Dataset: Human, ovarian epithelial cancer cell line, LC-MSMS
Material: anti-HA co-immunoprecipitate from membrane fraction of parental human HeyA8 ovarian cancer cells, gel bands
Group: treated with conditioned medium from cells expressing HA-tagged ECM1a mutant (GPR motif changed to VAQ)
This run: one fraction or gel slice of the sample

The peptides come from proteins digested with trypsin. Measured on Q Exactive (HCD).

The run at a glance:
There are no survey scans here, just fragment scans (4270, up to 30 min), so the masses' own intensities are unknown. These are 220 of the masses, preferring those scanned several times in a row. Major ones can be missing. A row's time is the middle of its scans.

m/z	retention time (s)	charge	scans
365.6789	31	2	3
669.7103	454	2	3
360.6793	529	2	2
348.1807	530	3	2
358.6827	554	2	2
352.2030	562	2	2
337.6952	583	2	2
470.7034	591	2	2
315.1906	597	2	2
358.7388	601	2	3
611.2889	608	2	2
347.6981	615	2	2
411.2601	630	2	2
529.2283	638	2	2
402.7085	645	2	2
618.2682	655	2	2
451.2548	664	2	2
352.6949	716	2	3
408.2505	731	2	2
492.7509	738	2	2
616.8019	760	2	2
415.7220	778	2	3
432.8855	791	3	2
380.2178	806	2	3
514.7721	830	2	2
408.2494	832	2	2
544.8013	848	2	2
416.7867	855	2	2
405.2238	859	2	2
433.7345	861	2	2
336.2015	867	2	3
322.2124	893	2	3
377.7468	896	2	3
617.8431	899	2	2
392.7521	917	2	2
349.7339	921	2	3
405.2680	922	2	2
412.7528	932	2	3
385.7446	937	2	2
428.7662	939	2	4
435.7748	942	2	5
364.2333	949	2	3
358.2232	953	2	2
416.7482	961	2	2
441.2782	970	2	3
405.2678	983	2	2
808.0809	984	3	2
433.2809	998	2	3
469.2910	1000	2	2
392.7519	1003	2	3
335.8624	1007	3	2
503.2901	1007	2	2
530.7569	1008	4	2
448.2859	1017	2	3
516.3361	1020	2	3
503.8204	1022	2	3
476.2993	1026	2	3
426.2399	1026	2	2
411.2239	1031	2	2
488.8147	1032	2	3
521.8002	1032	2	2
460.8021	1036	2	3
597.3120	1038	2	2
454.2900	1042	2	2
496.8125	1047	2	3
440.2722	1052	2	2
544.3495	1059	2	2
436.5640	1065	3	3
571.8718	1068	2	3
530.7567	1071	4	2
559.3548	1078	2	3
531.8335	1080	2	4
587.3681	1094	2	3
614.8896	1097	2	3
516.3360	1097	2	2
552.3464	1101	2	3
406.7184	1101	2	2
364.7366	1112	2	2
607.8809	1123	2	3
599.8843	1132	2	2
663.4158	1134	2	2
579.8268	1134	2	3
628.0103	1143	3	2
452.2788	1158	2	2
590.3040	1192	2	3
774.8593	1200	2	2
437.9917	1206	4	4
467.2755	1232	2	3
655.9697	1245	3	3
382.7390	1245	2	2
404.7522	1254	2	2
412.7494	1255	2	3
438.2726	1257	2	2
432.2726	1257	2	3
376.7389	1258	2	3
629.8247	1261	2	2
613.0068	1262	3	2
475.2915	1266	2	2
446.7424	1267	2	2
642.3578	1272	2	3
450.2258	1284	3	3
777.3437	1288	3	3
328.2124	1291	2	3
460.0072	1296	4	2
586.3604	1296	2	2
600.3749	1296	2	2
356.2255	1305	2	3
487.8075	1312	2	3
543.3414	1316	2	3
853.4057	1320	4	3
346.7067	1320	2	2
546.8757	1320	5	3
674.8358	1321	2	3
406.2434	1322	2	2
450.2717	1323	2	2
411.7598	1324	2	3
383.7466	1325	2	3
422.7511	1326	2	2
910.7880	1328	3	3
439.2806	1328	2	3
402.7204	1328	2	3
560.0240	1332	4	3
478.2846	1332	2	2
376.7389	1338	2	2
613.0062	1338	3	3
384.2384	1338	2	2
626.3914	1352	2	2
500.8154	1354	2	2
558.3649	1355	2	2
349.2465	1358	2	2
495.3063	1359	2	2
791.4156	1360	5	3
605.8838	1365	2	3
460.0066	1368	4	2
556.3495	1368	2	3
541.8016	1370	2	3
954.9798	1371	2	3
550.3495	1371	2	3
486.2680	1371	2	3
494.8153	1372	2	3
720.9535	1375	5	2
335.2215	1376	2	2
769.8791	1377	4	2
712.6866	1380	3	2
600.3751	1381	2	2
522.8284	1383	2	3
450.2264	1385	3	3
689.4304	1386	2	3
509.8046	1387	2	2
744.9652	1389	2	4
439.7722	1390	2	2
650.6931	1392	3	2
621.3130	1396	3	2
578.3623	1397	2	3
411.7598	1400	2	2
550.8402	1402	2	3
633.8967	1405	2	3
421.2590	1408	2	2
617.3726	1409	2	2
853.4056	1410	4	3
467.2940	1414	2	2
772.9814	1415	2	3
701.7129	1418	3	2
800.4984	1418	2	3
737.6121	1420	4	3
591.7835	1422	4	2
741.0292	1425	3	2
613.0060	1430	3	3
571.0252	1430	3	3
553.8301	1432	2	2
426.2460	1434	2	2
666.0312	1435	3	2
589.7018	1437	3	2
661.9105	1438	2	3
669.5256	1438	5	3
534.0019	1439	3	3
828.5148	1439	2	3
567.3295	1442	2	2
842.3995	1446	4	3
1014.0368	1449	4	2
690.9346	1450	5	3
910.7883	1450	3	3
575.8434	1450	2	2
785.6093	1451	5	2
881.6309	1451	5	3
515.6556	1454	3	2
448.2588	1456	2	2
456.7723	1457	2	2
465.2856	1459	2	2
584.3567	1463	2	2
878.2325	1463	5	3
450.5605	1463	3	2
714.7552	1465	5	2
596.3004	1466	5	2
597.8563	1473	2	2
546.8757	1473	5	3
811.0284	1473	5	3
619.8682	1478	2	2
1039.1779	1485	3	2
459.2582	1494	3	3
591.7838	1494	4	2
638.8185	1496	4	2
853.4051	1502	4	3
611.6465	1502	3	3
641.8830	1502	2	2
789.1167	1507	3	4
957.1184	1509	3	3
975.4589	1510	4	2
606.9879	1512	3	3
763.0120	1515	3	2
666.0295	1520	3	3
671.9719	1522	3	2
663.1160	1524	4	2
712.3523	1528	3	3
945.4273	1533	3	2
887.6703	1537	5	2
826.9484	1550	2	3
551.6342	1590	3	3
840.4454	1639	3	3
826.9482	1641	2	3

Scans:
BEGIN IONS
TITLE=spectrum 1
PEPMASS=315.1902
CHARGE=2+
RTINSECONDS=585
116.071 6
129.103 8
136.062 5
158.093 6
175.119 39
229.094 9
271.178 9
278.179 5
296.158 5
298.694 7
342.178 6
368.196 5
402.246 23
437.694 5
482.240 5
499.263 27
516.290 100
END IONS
Top hit: LGGGGLR
Conf.: very likely, 90%
From: RNA-binding protein MEX3A (MEX3A, A1L020)
Identified fragments: y1 (175.119) | y4 (402.246) | y6 (516.290) | b5 (342.178) | y1-NH3 (158.093) | y2-NH3 (271.178) | y6-NH3 (499.263) | internal-GGGG (229.094)

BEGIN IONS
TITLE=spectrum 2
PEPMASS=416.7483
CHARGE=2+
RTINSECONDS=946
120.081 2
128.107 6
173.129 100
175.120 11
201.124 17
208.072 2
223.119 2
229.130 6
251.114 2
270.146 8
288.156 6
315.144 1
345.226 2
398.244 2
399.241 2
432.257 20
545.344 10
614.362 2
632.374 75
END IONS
Top hit: SISISVAR
Conf.: near certain, 99%
From: Keratin, type II cytoskeletal 1 (KRT1, P04264) (or a close relative), a common contaminant
Identified fragments: y1 (175.120) | y3 (345.226) | y4 (432.257) | y5 (545.344) | y6 (632.374) | b2 (201.124) | b3 (288.156) | y2-NH3 (229.130) | y6-H2O (614.362) | b3-H2O (270.146) | a2 (173.129)

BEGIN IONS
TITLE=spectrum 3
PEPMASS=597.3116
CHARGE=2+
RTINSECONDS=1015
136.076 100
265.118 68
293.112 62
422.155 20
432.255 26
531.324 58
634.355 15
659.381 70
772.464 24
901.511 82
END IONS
Top hit: YEELQVTVGR
Conf.: near certain, 99%
From: Keratin, type II cytoskeletal 2 epidermal (KRT2, P35908) (or a close relative), a common contaminant
Identified fragments: y4 (432.255) | y5 (531.324) | y6 (659.381) | y7 (772.464) | y8 (901.511) | b2 (293.112) | b3 (422.155) | a2 (265.118) | imm(Y) (136.076)

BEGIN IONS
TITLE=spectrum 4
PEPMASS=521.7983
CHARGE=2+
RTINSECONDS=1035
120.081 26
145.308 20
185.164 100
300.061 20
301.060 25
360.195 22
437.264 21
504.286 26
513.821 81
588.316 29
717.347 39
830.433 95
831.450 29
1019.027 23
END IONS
Top hit: VILEIDNAR
Conf.: near certain, 99%
From: Keratin, type I cytoskeletal 13 (KRT13, P13646) (or a close relative), a common contaminant
Identified fragments: y3 (360.195) | y5 (588.316) | y6 (717.347) | y7 (830.433) | a2 (185.164)

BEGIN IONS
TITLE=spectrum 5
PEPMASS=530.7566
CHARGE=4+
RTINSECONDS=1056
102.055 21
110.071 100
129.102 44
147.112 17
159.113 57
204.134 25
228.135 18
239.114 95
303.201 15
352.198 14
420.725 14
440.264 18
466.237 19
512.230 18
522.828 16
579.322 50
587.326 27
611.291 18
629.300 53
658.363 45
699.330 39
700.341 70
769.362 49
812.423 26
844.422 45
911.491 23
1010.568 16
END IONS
Top hit: HTFSGVASVESSSGEAFHVGK
Conf.: near certain, 99%
From: Alpha-2-HS-glycoprotein (AHSG, P12763, Bos taurus), a common contaminant
Identified fragments: y1 (147.112) | y2 (204.134) | y3 (303.201) | y4 (440.264) | y5 (587.326) | y6 (658.363) | y8 (844.422) | y9 2+ (466.237) | b2 (239.114) | b6 (629.300) | b7 (700.341) | y1-H2O (129.102) | b5-H2O (512.230) | b6-H2O (611.291) | b8-H2O (769.362) | internal-GVA (228.135) | imm(E) (102.055) | imm(H) (110.071)

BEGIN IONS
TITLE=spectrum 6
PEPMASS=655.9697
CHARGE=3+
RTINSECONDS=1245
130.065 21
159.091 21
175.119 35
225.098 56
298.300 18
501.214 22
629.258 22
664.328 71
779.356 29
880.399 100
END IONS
Top hit: SHFEQWGTLTDC(+57.02)VVMR
Conf.: very likely, 90%
From: Heterogeneous nuclear ribonucleoprotein A1 (HNRNPA1, P09651) (or a close relative)
Identified fragments: y1 (175.119) | y5 (664.328) | y6 (779.356) | y7 (880.399) | b2 (225.098) | b4 (501.214) | imm(W) (159.091)

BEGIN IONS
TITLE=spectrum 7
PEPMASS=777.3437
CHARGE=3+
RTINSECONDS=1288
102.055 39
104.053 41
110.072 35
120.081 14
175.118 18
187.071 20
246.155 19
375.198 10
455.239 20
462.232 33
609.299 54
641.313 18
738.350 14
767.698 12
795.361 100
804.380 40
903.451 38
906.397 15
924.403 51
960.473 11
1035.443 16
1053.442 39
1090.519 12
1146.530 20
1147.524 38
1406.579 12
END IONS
Top hit: AFVHWYVGEGMEEGEFSEAR
Conf.: near certain, 99%
From: Tubulin alpha-1A chain (TUBA1A, Q71U36) (or a close relative)
Identified fragments: y1 (175.118) | y2 (246.155) | y3 (375.198) | y4 (462.232) | y5 (609.299) | y7 (795.361) | y8 (924.403) | y9 (1053.442) | b4 (455.239) | b5 (641.313) | b6 (804.380) | b7 (903.451) | b8 (960.473) | b10 (1146.530) | y8-H2O (906.397) | y9-H2O (1035.443) | internal-GE (187.071) | imm(E) (102.055) | imm(M) (104.053) | imm(H) (110.072) | imm(F) (120.081)

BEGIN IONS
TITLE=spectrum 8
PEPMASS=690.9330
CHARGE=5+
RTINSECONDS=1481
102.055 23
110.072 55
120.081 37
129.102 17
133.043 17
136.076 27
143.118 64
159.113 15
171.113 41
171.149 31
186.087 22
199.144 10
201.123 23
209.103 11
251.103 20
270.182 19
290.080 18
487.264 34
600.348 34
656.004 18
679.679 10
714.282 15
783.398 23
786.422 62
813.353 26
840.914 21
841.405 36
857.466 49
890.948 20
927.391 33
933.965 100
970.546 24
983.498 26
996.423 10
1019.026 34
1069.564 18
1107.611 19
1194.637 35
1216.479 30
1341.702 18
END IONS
Top hit: ANEFHDVNC(+57.02)EVVAVSVDSHFSHLAWINTPR
Conf.: near certain, 99%
From: Thioredoxin-dependent peroxide reductase, mitochondrial (PRDX3, P30048)
Identified fragments: y4 (487.264) | y5 (600.348) | y6 (786.422) | y7 (857.466) | y8 (970.546) | y9 (1107.611) | y10 (1194.637) | y11 (1341.702) | y13 2+ (783.398) | y14 2+ (840.914) | y16 2+ (933.965) | y17 2+ (983.498) | y17 3+ (656.004) | y18 2+ (1019.026) | y18 3+ (679.679) | b2 (186.087) | b6 (714.282) | b7 (813.353) | b8 (927.391) | b10 (1216.479) | internal-VA-CO (143.118) | internal-VA (171.113) | internal-VV-CO (171.149) | internal-VV (199.144) | internal-VVA (270.182) | internal-C(+57.02)E (290.080) | imm(E) (102.055) | imm(H) (110.072) | imm(F) (120.081) | imm(C(cam)) (133.043)

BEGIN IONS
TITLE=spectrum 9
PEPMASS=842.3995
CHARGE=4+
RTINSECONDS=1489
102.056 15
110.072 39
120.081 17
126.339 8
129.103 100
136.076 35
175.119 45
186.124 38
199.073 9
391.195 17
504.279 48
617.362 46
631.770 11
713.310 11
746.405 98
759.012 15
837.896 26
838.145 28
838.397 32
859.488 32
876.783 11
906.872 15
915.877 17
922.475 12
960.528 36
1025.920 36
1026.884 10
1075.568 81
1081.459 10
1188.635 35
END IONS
Top hit: EDTEEHHLRDYFEEYGKIDTIEIITDR
Conf.: near certain, 99%
From: Heterogeneous nuclear ribonucleoproteins A2/B1 (HNRNPA2B1, P22626)
Identified fragments: y1 (175.119) | y3 (391.195) | y4 (504.279) | y5 (617.362) | y6 (746.405) | y7 (859.488) | y8 (960.528) | y9 (1075.568) | y10 (1188.635) | b10 2+ (631.770) | b11 2+ (713.310) | b14 2+ (915.877) | b16 2+ (1025.920) | b14-H2O 2+ (906.872) | b17-NH3 2+ (1081.459) | a1 (102.056) | parent-H2O 4+ (837.896) | parent-NH3 4+ (838.145) | internal-GK (186.124) | imm(H) (110.072) | imm(F) (120.081) | imm(Y) (136.076) | parent-NH3 4+ isotope (838.397)

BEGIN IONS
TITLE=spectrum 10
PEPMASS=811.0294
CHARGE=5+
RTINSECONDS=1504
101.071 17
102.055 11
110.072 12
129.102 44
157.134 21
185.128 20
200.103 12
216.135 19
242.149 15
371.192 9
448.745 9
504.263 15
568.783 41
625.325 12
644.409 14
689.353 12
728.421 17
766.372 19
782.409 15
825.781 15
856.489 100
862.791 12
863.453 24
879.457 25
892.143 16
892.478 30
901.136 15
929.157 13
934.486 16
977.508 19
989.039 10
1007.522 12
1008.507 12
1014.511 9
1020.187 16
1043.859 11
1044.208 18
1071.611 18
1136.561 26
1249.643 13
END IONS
Top hit: KLHEEEIQELQAQIQEQHVQIDVDVSKPDLTAALR
Conf.: very likely, 90%
From: Vimentin (VIM, P08670)
Identified fragments: y6 (644.409) | y8 (856.489) | y10 (1071.611) | y18 2+ (989.039) | y22 3+ (825.781) | y24 3+ (892.143) | b6 (766.372) | b7 (879.457) | b8 (1007.522) | b8 2+ (504.263) | b9 (1136.561) | b9 2+ (568.783) | b10 (1249.643) | b10 2+ (625.325) | b11 2+ (689.353) | internal-AL-CO (157.134) | internal-AL (185.128) | internal-QA (200.103) | internal-SK (216.135) | internal-IQ (242.149) | internal-EIQ (371.192) | imm(Q) (101.071) | imm(E) (102.055) | imm(H) (110.072) | y24 3+ isotope (892.478)

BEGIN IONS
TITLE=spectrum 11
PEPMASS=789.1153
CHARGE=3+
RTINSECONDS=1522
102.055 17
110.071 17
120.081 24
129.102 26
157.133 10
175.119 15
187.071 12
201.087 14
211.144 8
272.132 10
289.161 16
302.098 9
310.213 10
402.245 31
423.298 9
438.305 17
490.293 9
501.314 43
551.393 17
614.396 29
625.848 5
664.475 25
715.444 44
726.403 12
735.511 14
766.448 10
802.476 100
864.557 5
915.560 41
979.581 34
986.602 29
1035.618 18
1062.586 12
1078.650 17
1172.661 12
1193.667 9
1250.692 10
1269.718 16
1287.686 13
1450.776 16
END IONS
Top hit: KPLVIIAEDVDGEALSTLVLNR
Conf.: near certain, 99%
From: 60 kDa heat shock protein, mitochondrial (HSPD1, P10809)
Identified fragments: y1 (175.119) | y2 (289.161) | y3 (402.245) | y4 (501.314) | y5 (614.396) | y6 (715.444) | y7 (802.476) | y8 (915.560) | y9 (986.602) | y11 (1172.661) | y12 (1287.686) | b4 (438.305) | b5 (551.393) | b6 (664.475) | b7 (735.511) | b8 (864.557) | b9 (979.581) | b9 2+ (490.293) | b10 (1078.650) | b11 (1193.667) | b12 (1250.692) | b12 2+ (625.848) | b14 (1450.776) | y2-NH3 (272.132) | b4-NH3 2+ (211.144) | internal-GE (187.071) | internal-AE (201.087) | internal-DGE (302.098) | internal-PLV (310.213) | internal-PLVI (423.298) | imm(E) (102.055)

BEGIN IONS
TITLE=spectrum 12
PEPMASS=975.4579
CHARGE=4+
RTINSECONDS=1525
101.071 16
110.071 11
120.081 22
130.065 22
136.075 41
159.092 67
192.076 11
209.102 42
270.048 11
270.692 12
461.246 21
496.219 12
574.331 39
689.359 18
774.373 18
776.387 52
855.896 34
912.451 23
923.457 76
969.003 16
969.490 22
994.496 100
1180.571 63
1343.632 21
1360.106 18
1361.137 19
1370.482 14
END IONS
Top hit: AHESAVTGLSLHATGDYLLSSSDDQYWAFSDIQTGR
Conf.: very likely, 90%
From: Pre-mRNA-processing factor 19 (PRPF19, Q9UMS4)
Identified fragments: y4 (461.246) | y5 (574.331) | y6 (689.359) | y7 (776.387) | y8 (923.457) | y9 (994.496) | y10 (1180.571) | y11 (1343.632) | b2 (209.102) | b5 (496.219) | b16 2+ (774.373) | b17 2+ (855.896) | b18 2+ (912.451) | b19 2+ (969.003) | b26 2+ (1360.106) | imm(Q) (101.071) | imm(H) (110.071) | imm(F) (120.081) | imm(Y) (136.075) | imm(W) (159.092)

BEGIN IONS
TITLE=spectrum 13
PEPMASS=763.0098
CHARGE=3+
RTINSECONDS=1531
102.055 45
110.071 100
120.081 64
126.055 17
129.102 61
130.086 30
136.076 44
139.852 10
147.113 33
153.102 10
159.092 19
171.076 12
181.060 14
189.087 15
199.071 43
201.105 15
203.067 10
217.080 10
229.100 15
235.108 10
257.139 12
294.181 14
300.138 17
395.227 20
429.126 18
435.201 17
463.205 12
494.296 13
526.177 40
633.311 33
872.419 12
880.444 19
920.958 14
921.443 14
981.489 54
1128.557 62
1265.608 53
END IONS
Top hit: ESDDPMAYIHFTAEGEVTFK
Conf.: near certain, 99%
From: Endoplasmin (HSP90B1, P14625)
Identified fragments: y1 (147.113) | y2 (294.181) | y3 (395.227) | y4 (494.296) | y8 (880.444) | y9 (981.489) | y10 (1128.557) | y11 (1265.608) | y11 2+ (633.311) | y15 2+ (872.419) | y16 2+ (920.958) | b2 (217.080) | y1-H2O (129.102) | y1-NH3 (130.086) | b2-H2O (199.071) | b4-H2O (429.126) | b5-H2O (526.177) | a1 (102.055) | a2 (189.087) | internal-PM-CO (201.105) | internal-SD (203.067) | internal-PM (229.100) | internal-AY (235.108) | internal-PMA (300.138) | imm(H) (110.071) | imm(F) (120.081) | imm(Y) (136.076)

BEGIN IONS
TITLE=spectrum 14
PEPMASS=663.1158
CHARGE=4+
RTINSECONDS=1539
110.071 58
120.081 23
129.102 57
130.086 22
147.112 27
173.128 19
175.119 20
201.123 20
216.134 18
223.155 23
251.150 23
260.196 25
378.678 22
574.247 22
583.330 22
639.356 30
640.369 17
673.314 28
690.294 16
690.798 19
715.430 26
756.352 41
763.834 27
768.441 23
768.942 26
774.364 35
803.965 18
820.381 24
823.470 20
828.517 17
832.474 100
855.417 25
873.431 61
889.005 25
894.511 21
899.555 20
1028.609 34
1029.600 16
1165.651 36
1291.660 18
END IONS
Top hit: SKDDQVTVIGAGVTLHEALAAAELLK
Conf.: near certain, 99%
From: Transketolase (TKT, P29401)
Identified fragments: y1 (147.112) | y2 (260.196) | y7 (715.430) | y8 (828.517) | y9 (899.555) | y11 (1165.651) | y11 2+ (583.330) | y15 2+ (768.441) | y16 2+ (803.965) | y17 2+ (832.474) | y18 2+ (889.005) | b2 (216.134) | b5 (574.247) | b6 (673.314) | b7 (774.364) | b8 (873.431) | y1-H2O (129.102) | y1-NH3 (130.086) | y17-H2O 2+ (823.470) | y21-H2O 2+ (1029.600) | b7-H2O (756.352) | b7-H2O 2+ (378.678) | b8-H2O (855.417) | internal-VT-CO (173.128) | internal-VT (201.123) | internal-LH-CO (223.155) | internal-LH (251.150) | imm(H) (110.071) | y15 2+ isotope (768.942)

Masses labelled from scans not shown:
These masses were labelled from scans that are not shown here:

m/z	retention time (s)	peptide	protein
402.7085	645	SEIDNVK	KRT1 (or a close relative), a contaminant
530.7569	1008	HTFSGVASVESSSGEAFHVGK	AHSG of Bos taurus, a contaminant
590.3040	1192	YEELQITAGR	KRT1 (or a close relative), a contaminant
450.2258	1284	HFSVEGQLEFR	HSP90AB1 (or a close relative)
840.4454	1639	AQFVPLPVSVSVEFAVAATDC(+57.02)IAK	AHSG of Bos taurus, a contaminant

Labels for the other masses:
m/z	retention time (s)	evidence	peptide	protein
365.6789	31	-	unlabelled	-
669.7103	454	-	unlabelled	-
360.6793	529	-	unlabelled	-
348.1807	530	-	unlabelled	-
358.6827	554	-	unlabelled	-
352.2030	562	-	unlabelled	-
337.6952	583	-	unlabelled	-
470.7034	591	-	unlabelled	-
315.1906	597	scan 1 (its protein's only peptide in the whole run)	LGGGGLR	MEX3A (rests on one peptide)
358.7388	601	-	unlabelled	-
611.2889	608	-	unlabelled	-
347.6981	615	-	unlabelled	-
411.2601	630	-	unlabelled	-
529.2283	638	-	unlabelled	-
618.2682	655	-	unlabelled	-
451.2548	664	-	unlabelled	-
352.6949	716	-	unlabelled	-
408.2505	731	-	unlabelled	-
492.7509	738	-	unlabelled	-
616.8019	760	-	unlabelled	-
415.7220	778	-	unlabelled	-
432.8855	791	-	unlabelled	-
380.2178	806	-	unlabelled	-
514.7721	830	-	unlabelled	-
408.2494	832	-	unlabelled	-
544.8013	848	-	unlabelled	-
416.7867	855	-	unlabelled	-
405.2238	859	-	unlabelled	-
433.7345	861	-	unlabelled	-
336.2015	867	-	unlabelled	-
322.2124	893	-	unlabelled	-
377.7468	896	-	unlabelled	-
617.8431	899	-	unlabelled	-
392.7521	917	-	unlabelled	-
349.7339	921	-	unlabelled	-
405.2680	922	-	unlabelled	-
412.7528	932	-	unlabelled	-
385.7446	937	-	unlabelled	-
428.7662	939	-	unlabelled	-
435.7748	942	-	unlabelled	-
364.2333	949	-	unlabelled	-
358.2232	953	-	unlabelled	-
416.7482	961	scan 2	SISISVAR	KRT1 (or a close relative), a contaminant
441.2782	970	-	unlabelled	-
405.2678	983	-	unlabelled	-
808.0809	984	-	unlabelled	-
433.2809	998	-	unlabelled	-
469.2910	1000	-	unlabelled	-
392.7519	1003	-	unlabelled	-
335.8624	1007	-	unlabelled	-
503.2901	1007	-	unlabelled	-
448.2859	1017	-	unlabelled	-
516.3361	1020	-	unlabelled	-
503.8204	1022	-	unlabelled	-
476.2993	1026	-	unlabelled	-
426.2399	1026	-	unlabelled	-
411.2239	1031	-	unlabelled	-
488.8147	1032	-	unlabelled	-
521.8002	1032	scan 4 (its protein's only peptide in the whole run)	VILEIDNAR	KRT13 (or a close relative), a contaminant (rests on one peptide)
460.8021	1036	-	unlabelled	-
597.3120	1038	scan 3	YEELQVTVGR	KRT2 (or a close relative), a contaminant
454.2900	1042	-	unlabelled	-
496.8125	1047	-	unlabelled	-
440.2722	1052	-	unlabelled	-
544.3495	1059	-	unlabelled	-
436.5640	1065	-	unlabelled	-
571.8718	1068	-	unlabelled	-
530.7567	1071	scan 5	HTFSGVASVESSSGEAFHVGK	AHSG of Bos taurus, a contaminant
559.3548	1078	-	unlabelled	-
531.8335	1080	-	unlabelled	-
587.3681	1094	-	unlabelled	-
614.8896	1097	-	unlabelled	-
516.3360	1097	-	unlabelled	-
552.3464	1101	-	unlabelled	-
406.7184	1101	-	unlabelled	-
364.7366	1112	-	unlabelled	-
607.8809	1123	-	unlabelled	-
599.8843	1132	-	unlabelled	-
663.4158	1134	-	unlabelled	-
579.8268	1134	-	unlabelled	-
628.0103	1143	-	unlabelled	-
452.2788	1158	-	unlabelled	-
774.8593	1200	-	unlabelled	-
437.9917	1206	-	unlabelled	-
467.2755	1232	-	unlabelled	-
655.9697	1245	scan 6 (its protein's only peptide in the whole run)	SHFEQWGTLTDC(+57.02)VVMR	HNRNPA1 (or a close relative) (rests on one peptide)
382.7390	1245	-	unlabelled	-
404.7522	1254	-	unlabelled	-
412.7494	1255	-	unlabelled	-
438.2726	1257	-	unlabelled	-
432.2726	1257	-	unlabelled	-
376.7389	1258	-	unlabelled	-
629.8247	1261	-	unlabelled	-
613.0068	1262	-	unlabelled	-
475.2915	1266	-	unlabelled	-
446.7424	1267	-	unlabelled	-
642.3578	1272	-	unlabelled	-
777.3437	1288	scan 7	AFVHWYVGEGMEEGEFSEAR	TUBA1A (or a close relative)
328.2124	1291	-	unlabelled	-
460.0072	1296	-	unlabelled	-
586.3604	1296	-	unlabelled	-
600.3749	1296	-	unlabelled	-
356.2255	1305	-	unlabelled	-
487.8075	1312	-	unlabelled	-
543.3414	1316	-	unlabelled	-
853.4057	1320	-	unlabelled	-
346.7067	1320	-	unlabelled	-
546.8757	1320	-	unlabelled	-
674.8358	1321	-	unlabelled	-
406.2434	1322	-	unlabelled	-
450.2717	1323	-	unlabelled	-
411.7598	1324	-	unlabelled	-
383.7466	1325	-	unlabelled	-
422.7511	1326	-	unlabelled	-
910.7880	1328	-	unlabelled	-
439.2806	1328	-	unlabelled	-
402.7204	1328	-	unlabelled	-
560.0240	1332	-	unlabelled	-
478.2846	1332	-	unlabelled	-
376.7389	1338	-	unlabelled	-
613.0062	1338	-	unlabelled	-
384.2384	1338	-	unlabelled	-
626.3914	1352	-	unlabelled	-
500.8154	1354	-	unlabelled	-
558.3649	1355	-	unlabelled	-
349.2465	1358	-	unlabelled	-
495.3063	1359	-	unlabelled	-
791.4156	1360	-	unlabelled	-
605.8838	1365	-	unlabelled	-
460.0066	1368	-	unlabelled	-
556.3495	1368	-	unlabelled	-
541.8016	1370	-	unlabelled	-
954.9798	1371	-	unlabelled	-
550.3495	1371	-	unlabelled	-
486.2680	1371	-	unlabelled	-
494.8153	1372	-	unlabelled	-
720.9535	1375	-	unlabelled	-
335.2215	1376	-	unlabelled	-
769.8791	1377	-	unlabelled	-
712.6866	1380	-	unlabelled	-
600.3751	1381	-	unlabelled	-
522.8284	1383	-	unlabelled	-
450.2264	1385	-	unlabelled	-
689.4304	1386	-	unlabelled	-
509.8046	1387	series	probably an ethoxylated polymer, one of a series with steps of C2H4O	-
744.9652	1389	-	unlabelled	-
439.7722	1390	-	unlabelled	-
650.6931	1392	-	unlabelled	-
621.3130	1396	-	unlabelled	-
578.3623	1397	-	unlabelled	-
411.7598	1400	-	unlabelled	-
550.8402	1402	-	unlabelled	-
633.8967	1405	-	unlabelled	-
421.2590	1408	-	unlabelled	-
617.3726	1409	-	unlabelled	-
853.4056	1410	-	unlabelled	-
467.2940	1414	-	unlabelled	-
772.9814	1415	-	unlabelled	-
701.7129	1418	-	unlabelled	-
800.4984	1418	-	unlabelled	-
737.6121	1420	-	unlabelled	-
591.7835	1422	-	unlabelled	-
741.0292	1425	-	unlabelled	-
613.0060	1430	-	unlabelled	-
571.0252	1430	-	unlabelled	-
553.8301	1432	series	probably an ethoxylated polymer, one of a series with steps of C2H4O	-
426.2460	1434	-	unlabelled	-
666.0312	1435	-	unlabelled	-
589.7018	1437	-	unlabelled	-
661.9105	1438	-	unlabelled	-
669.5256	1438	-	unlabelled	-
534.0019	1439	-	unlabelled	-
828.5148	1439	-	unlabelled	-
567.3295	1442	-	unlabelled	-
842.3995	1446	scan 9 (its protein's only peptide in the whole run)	EDTEEHHLRDYFEEYGKIDTIEIITDR	HNRNPA2B1 (rests on one peptide)
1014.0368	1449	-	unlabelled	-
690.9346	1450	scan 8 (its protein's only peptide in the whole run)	ANEFHDVNC(+57.02)EVVAVSVDSHFSHLAWINTPR	PRDX3 (rests on one peptide)
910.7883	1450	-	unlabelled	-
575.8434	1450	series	probably an ethoxylated polymer, one of a series with steps of C2H4O	-
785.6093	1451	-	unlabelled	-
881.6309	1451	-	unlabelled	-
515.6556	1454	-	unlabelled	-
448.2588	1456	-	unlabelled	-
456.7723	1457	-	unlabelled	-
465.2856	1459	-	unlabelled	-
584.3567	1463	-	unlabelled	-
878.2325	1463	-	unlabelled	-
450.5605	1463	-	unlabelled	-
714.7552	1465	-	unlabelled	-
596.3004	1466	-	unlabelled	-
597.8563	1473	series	probably an ethoxylated polymer, one of a series with steps of C2H4O	-
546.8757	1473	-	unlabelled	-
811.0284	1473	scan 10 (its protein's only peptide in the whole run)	KLHEEEIQELQAQIQEQHVQIDVDVSKPDLTAALR	VIM (rests on one peptide)
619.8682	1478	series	probably an ethoxylated polymer, one of a series with steps of C2H4O	-
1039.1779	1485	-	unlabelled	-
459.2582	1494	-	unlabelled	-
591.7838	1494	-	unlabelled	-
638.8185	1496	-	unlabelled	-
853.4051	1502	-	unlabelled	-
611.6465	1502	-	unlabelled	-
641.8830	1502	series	probably an ethoxylated polymer, one of a series with steps of C2H4O	-
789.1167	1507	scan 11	KPLVIIAEDVDGEALSTLVLNR	HSPD1
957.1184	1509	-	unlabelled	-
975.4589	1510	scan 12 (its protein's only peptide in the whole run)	AHESAVTGLSLHATGDYLLSSSDDQYWAFSDIQTGR	PRPF19 (rests on one peptide)
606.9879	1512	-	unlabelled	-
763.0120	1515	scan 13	ESDDPMAYIHFTAEGEVTFK	HSP90B1
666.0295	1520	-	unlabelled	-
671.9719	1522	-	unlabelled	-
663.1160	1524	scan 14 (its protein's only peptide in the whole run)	SKDDQVTVIGAGVTLHEALAAAELLK	TKT (rests on one peptide)
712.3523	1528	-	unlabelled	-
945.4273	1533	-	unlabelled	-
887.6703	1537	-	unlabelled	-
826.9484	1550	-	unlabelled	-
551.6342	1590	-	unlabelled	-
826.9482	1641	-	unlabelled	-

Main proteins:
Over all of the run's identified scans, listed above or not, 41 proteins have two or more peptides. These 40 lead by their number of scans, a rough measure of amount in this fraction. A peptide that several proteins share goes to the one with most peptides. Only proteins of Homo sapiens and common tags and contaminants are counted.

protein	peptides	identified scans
Keratin, type II cytoskeletal 1 (KRT1, P04264), a common contaminant	33	47
Alpha-2-HS-glycoprotein (AHSG, P12763, Bos taurus), a common contaminant	3	28
Trypsin (P00761, Sus scrofa), a common contaminant	10	26
Albumin (ALB, P02769, Bos taurus), a common contaminant	13	25
Keratin, type I cytoskeletal 9 (KRT9, P35527), a common contaminant	20	24
Keratin, type I cytoskeletal 10 (KRT10, P13645), a common contaminant	19	20
Keratin, type II cytoskeletal 2 epidermal (KRT2, P35908), a common contaminant	18	19
Glyceraldehyde-3-phosphate dehydrogenase (GAPDH, P04406)	5	15
Heat shock protein HSP 90-beta (HSP90AB1, P08238) (or a close relative)	2	15
Keratin, type II cytoskeletal 5 (KRT5, P13647), a common contaminant	14	14
60 kDa heat shock protein, mitochondrial (HSPD1, P10809)	7	11
Keratin, type I cytoskeletal 14 (KRT14, P02533), a common contaminant	10	10
Hornerin (HRNR, Q86YZ3), a common contaminant	10	10
Desmoplakin (DSP, P15924)	9	9
Keratin, type II cytoskeletal 6C (KRT6C, P48668) (or a close relative), a common contaminant	9	9
Prelamin-A/C (LMNA, P02545)	8	8
Elongation factor 2 (EEF2, P13639)	4	6
Keratin, type I cytoskeletal 16 (KRT16, P08779), a common contaminant	5	5
Polypyrimidine tract-binding protein 1 (PTBP1, P26599)	2	5
Actin, cytoplasmic 2 (ACTG1, P63261) (or a close relative)	4	4
Junction plakoglobin (JUP, P14923)	4	4
Desmoglein-1 (DSG1, Q02413), a common contaminant	4	4
Tubulin alpha-1A chain (TUBA1A, Q71U36) (or a close relative)	2	4
Heat shock cognate 71 kDa protein (HSPA8, P11142)	3	3
Albumin (ALB, P02768)	3	3
Heterogeneous nuclear ribonucleoprotein K (HNRNPK, P61978)	3	3
Protein S100-A7 (S100A7, P31151)	3	3
ATPase family AAA domain-containing protein 3A (ATAD3A, Q9NVI7) (or a close relative)	2	3
Endoplasmin (HSP90B1, P14625)	2	3
Alpha-enolase (ENO1, P06733)	2	3
Heterogeneous nuclear ribonucleoprotein R (HNRNPR, O43390)	2	2
T-complex protein 1 subunit gamma (CCT3, P49368)	2	2
Spliceosome RNA helicase DDX39B (DDX39B, Q13838)	2	2
Prohibitin 1 (PHB1, P35232)	2	2
Protein S100-A8 (S100A8, P05109)	2	2
Protein S100-A9 (S100A9, P06702)	2	2
Thioredoxin (TXN, P10599)	2	2
Dermcidin (DCD, P81605), a common contaminant	2	2
Fatty acid-binding protein 5 (FABP5, Q01469)	2	2
Endoplasmic reticulum chaperone BiP (HSPA5, P11021)	2	2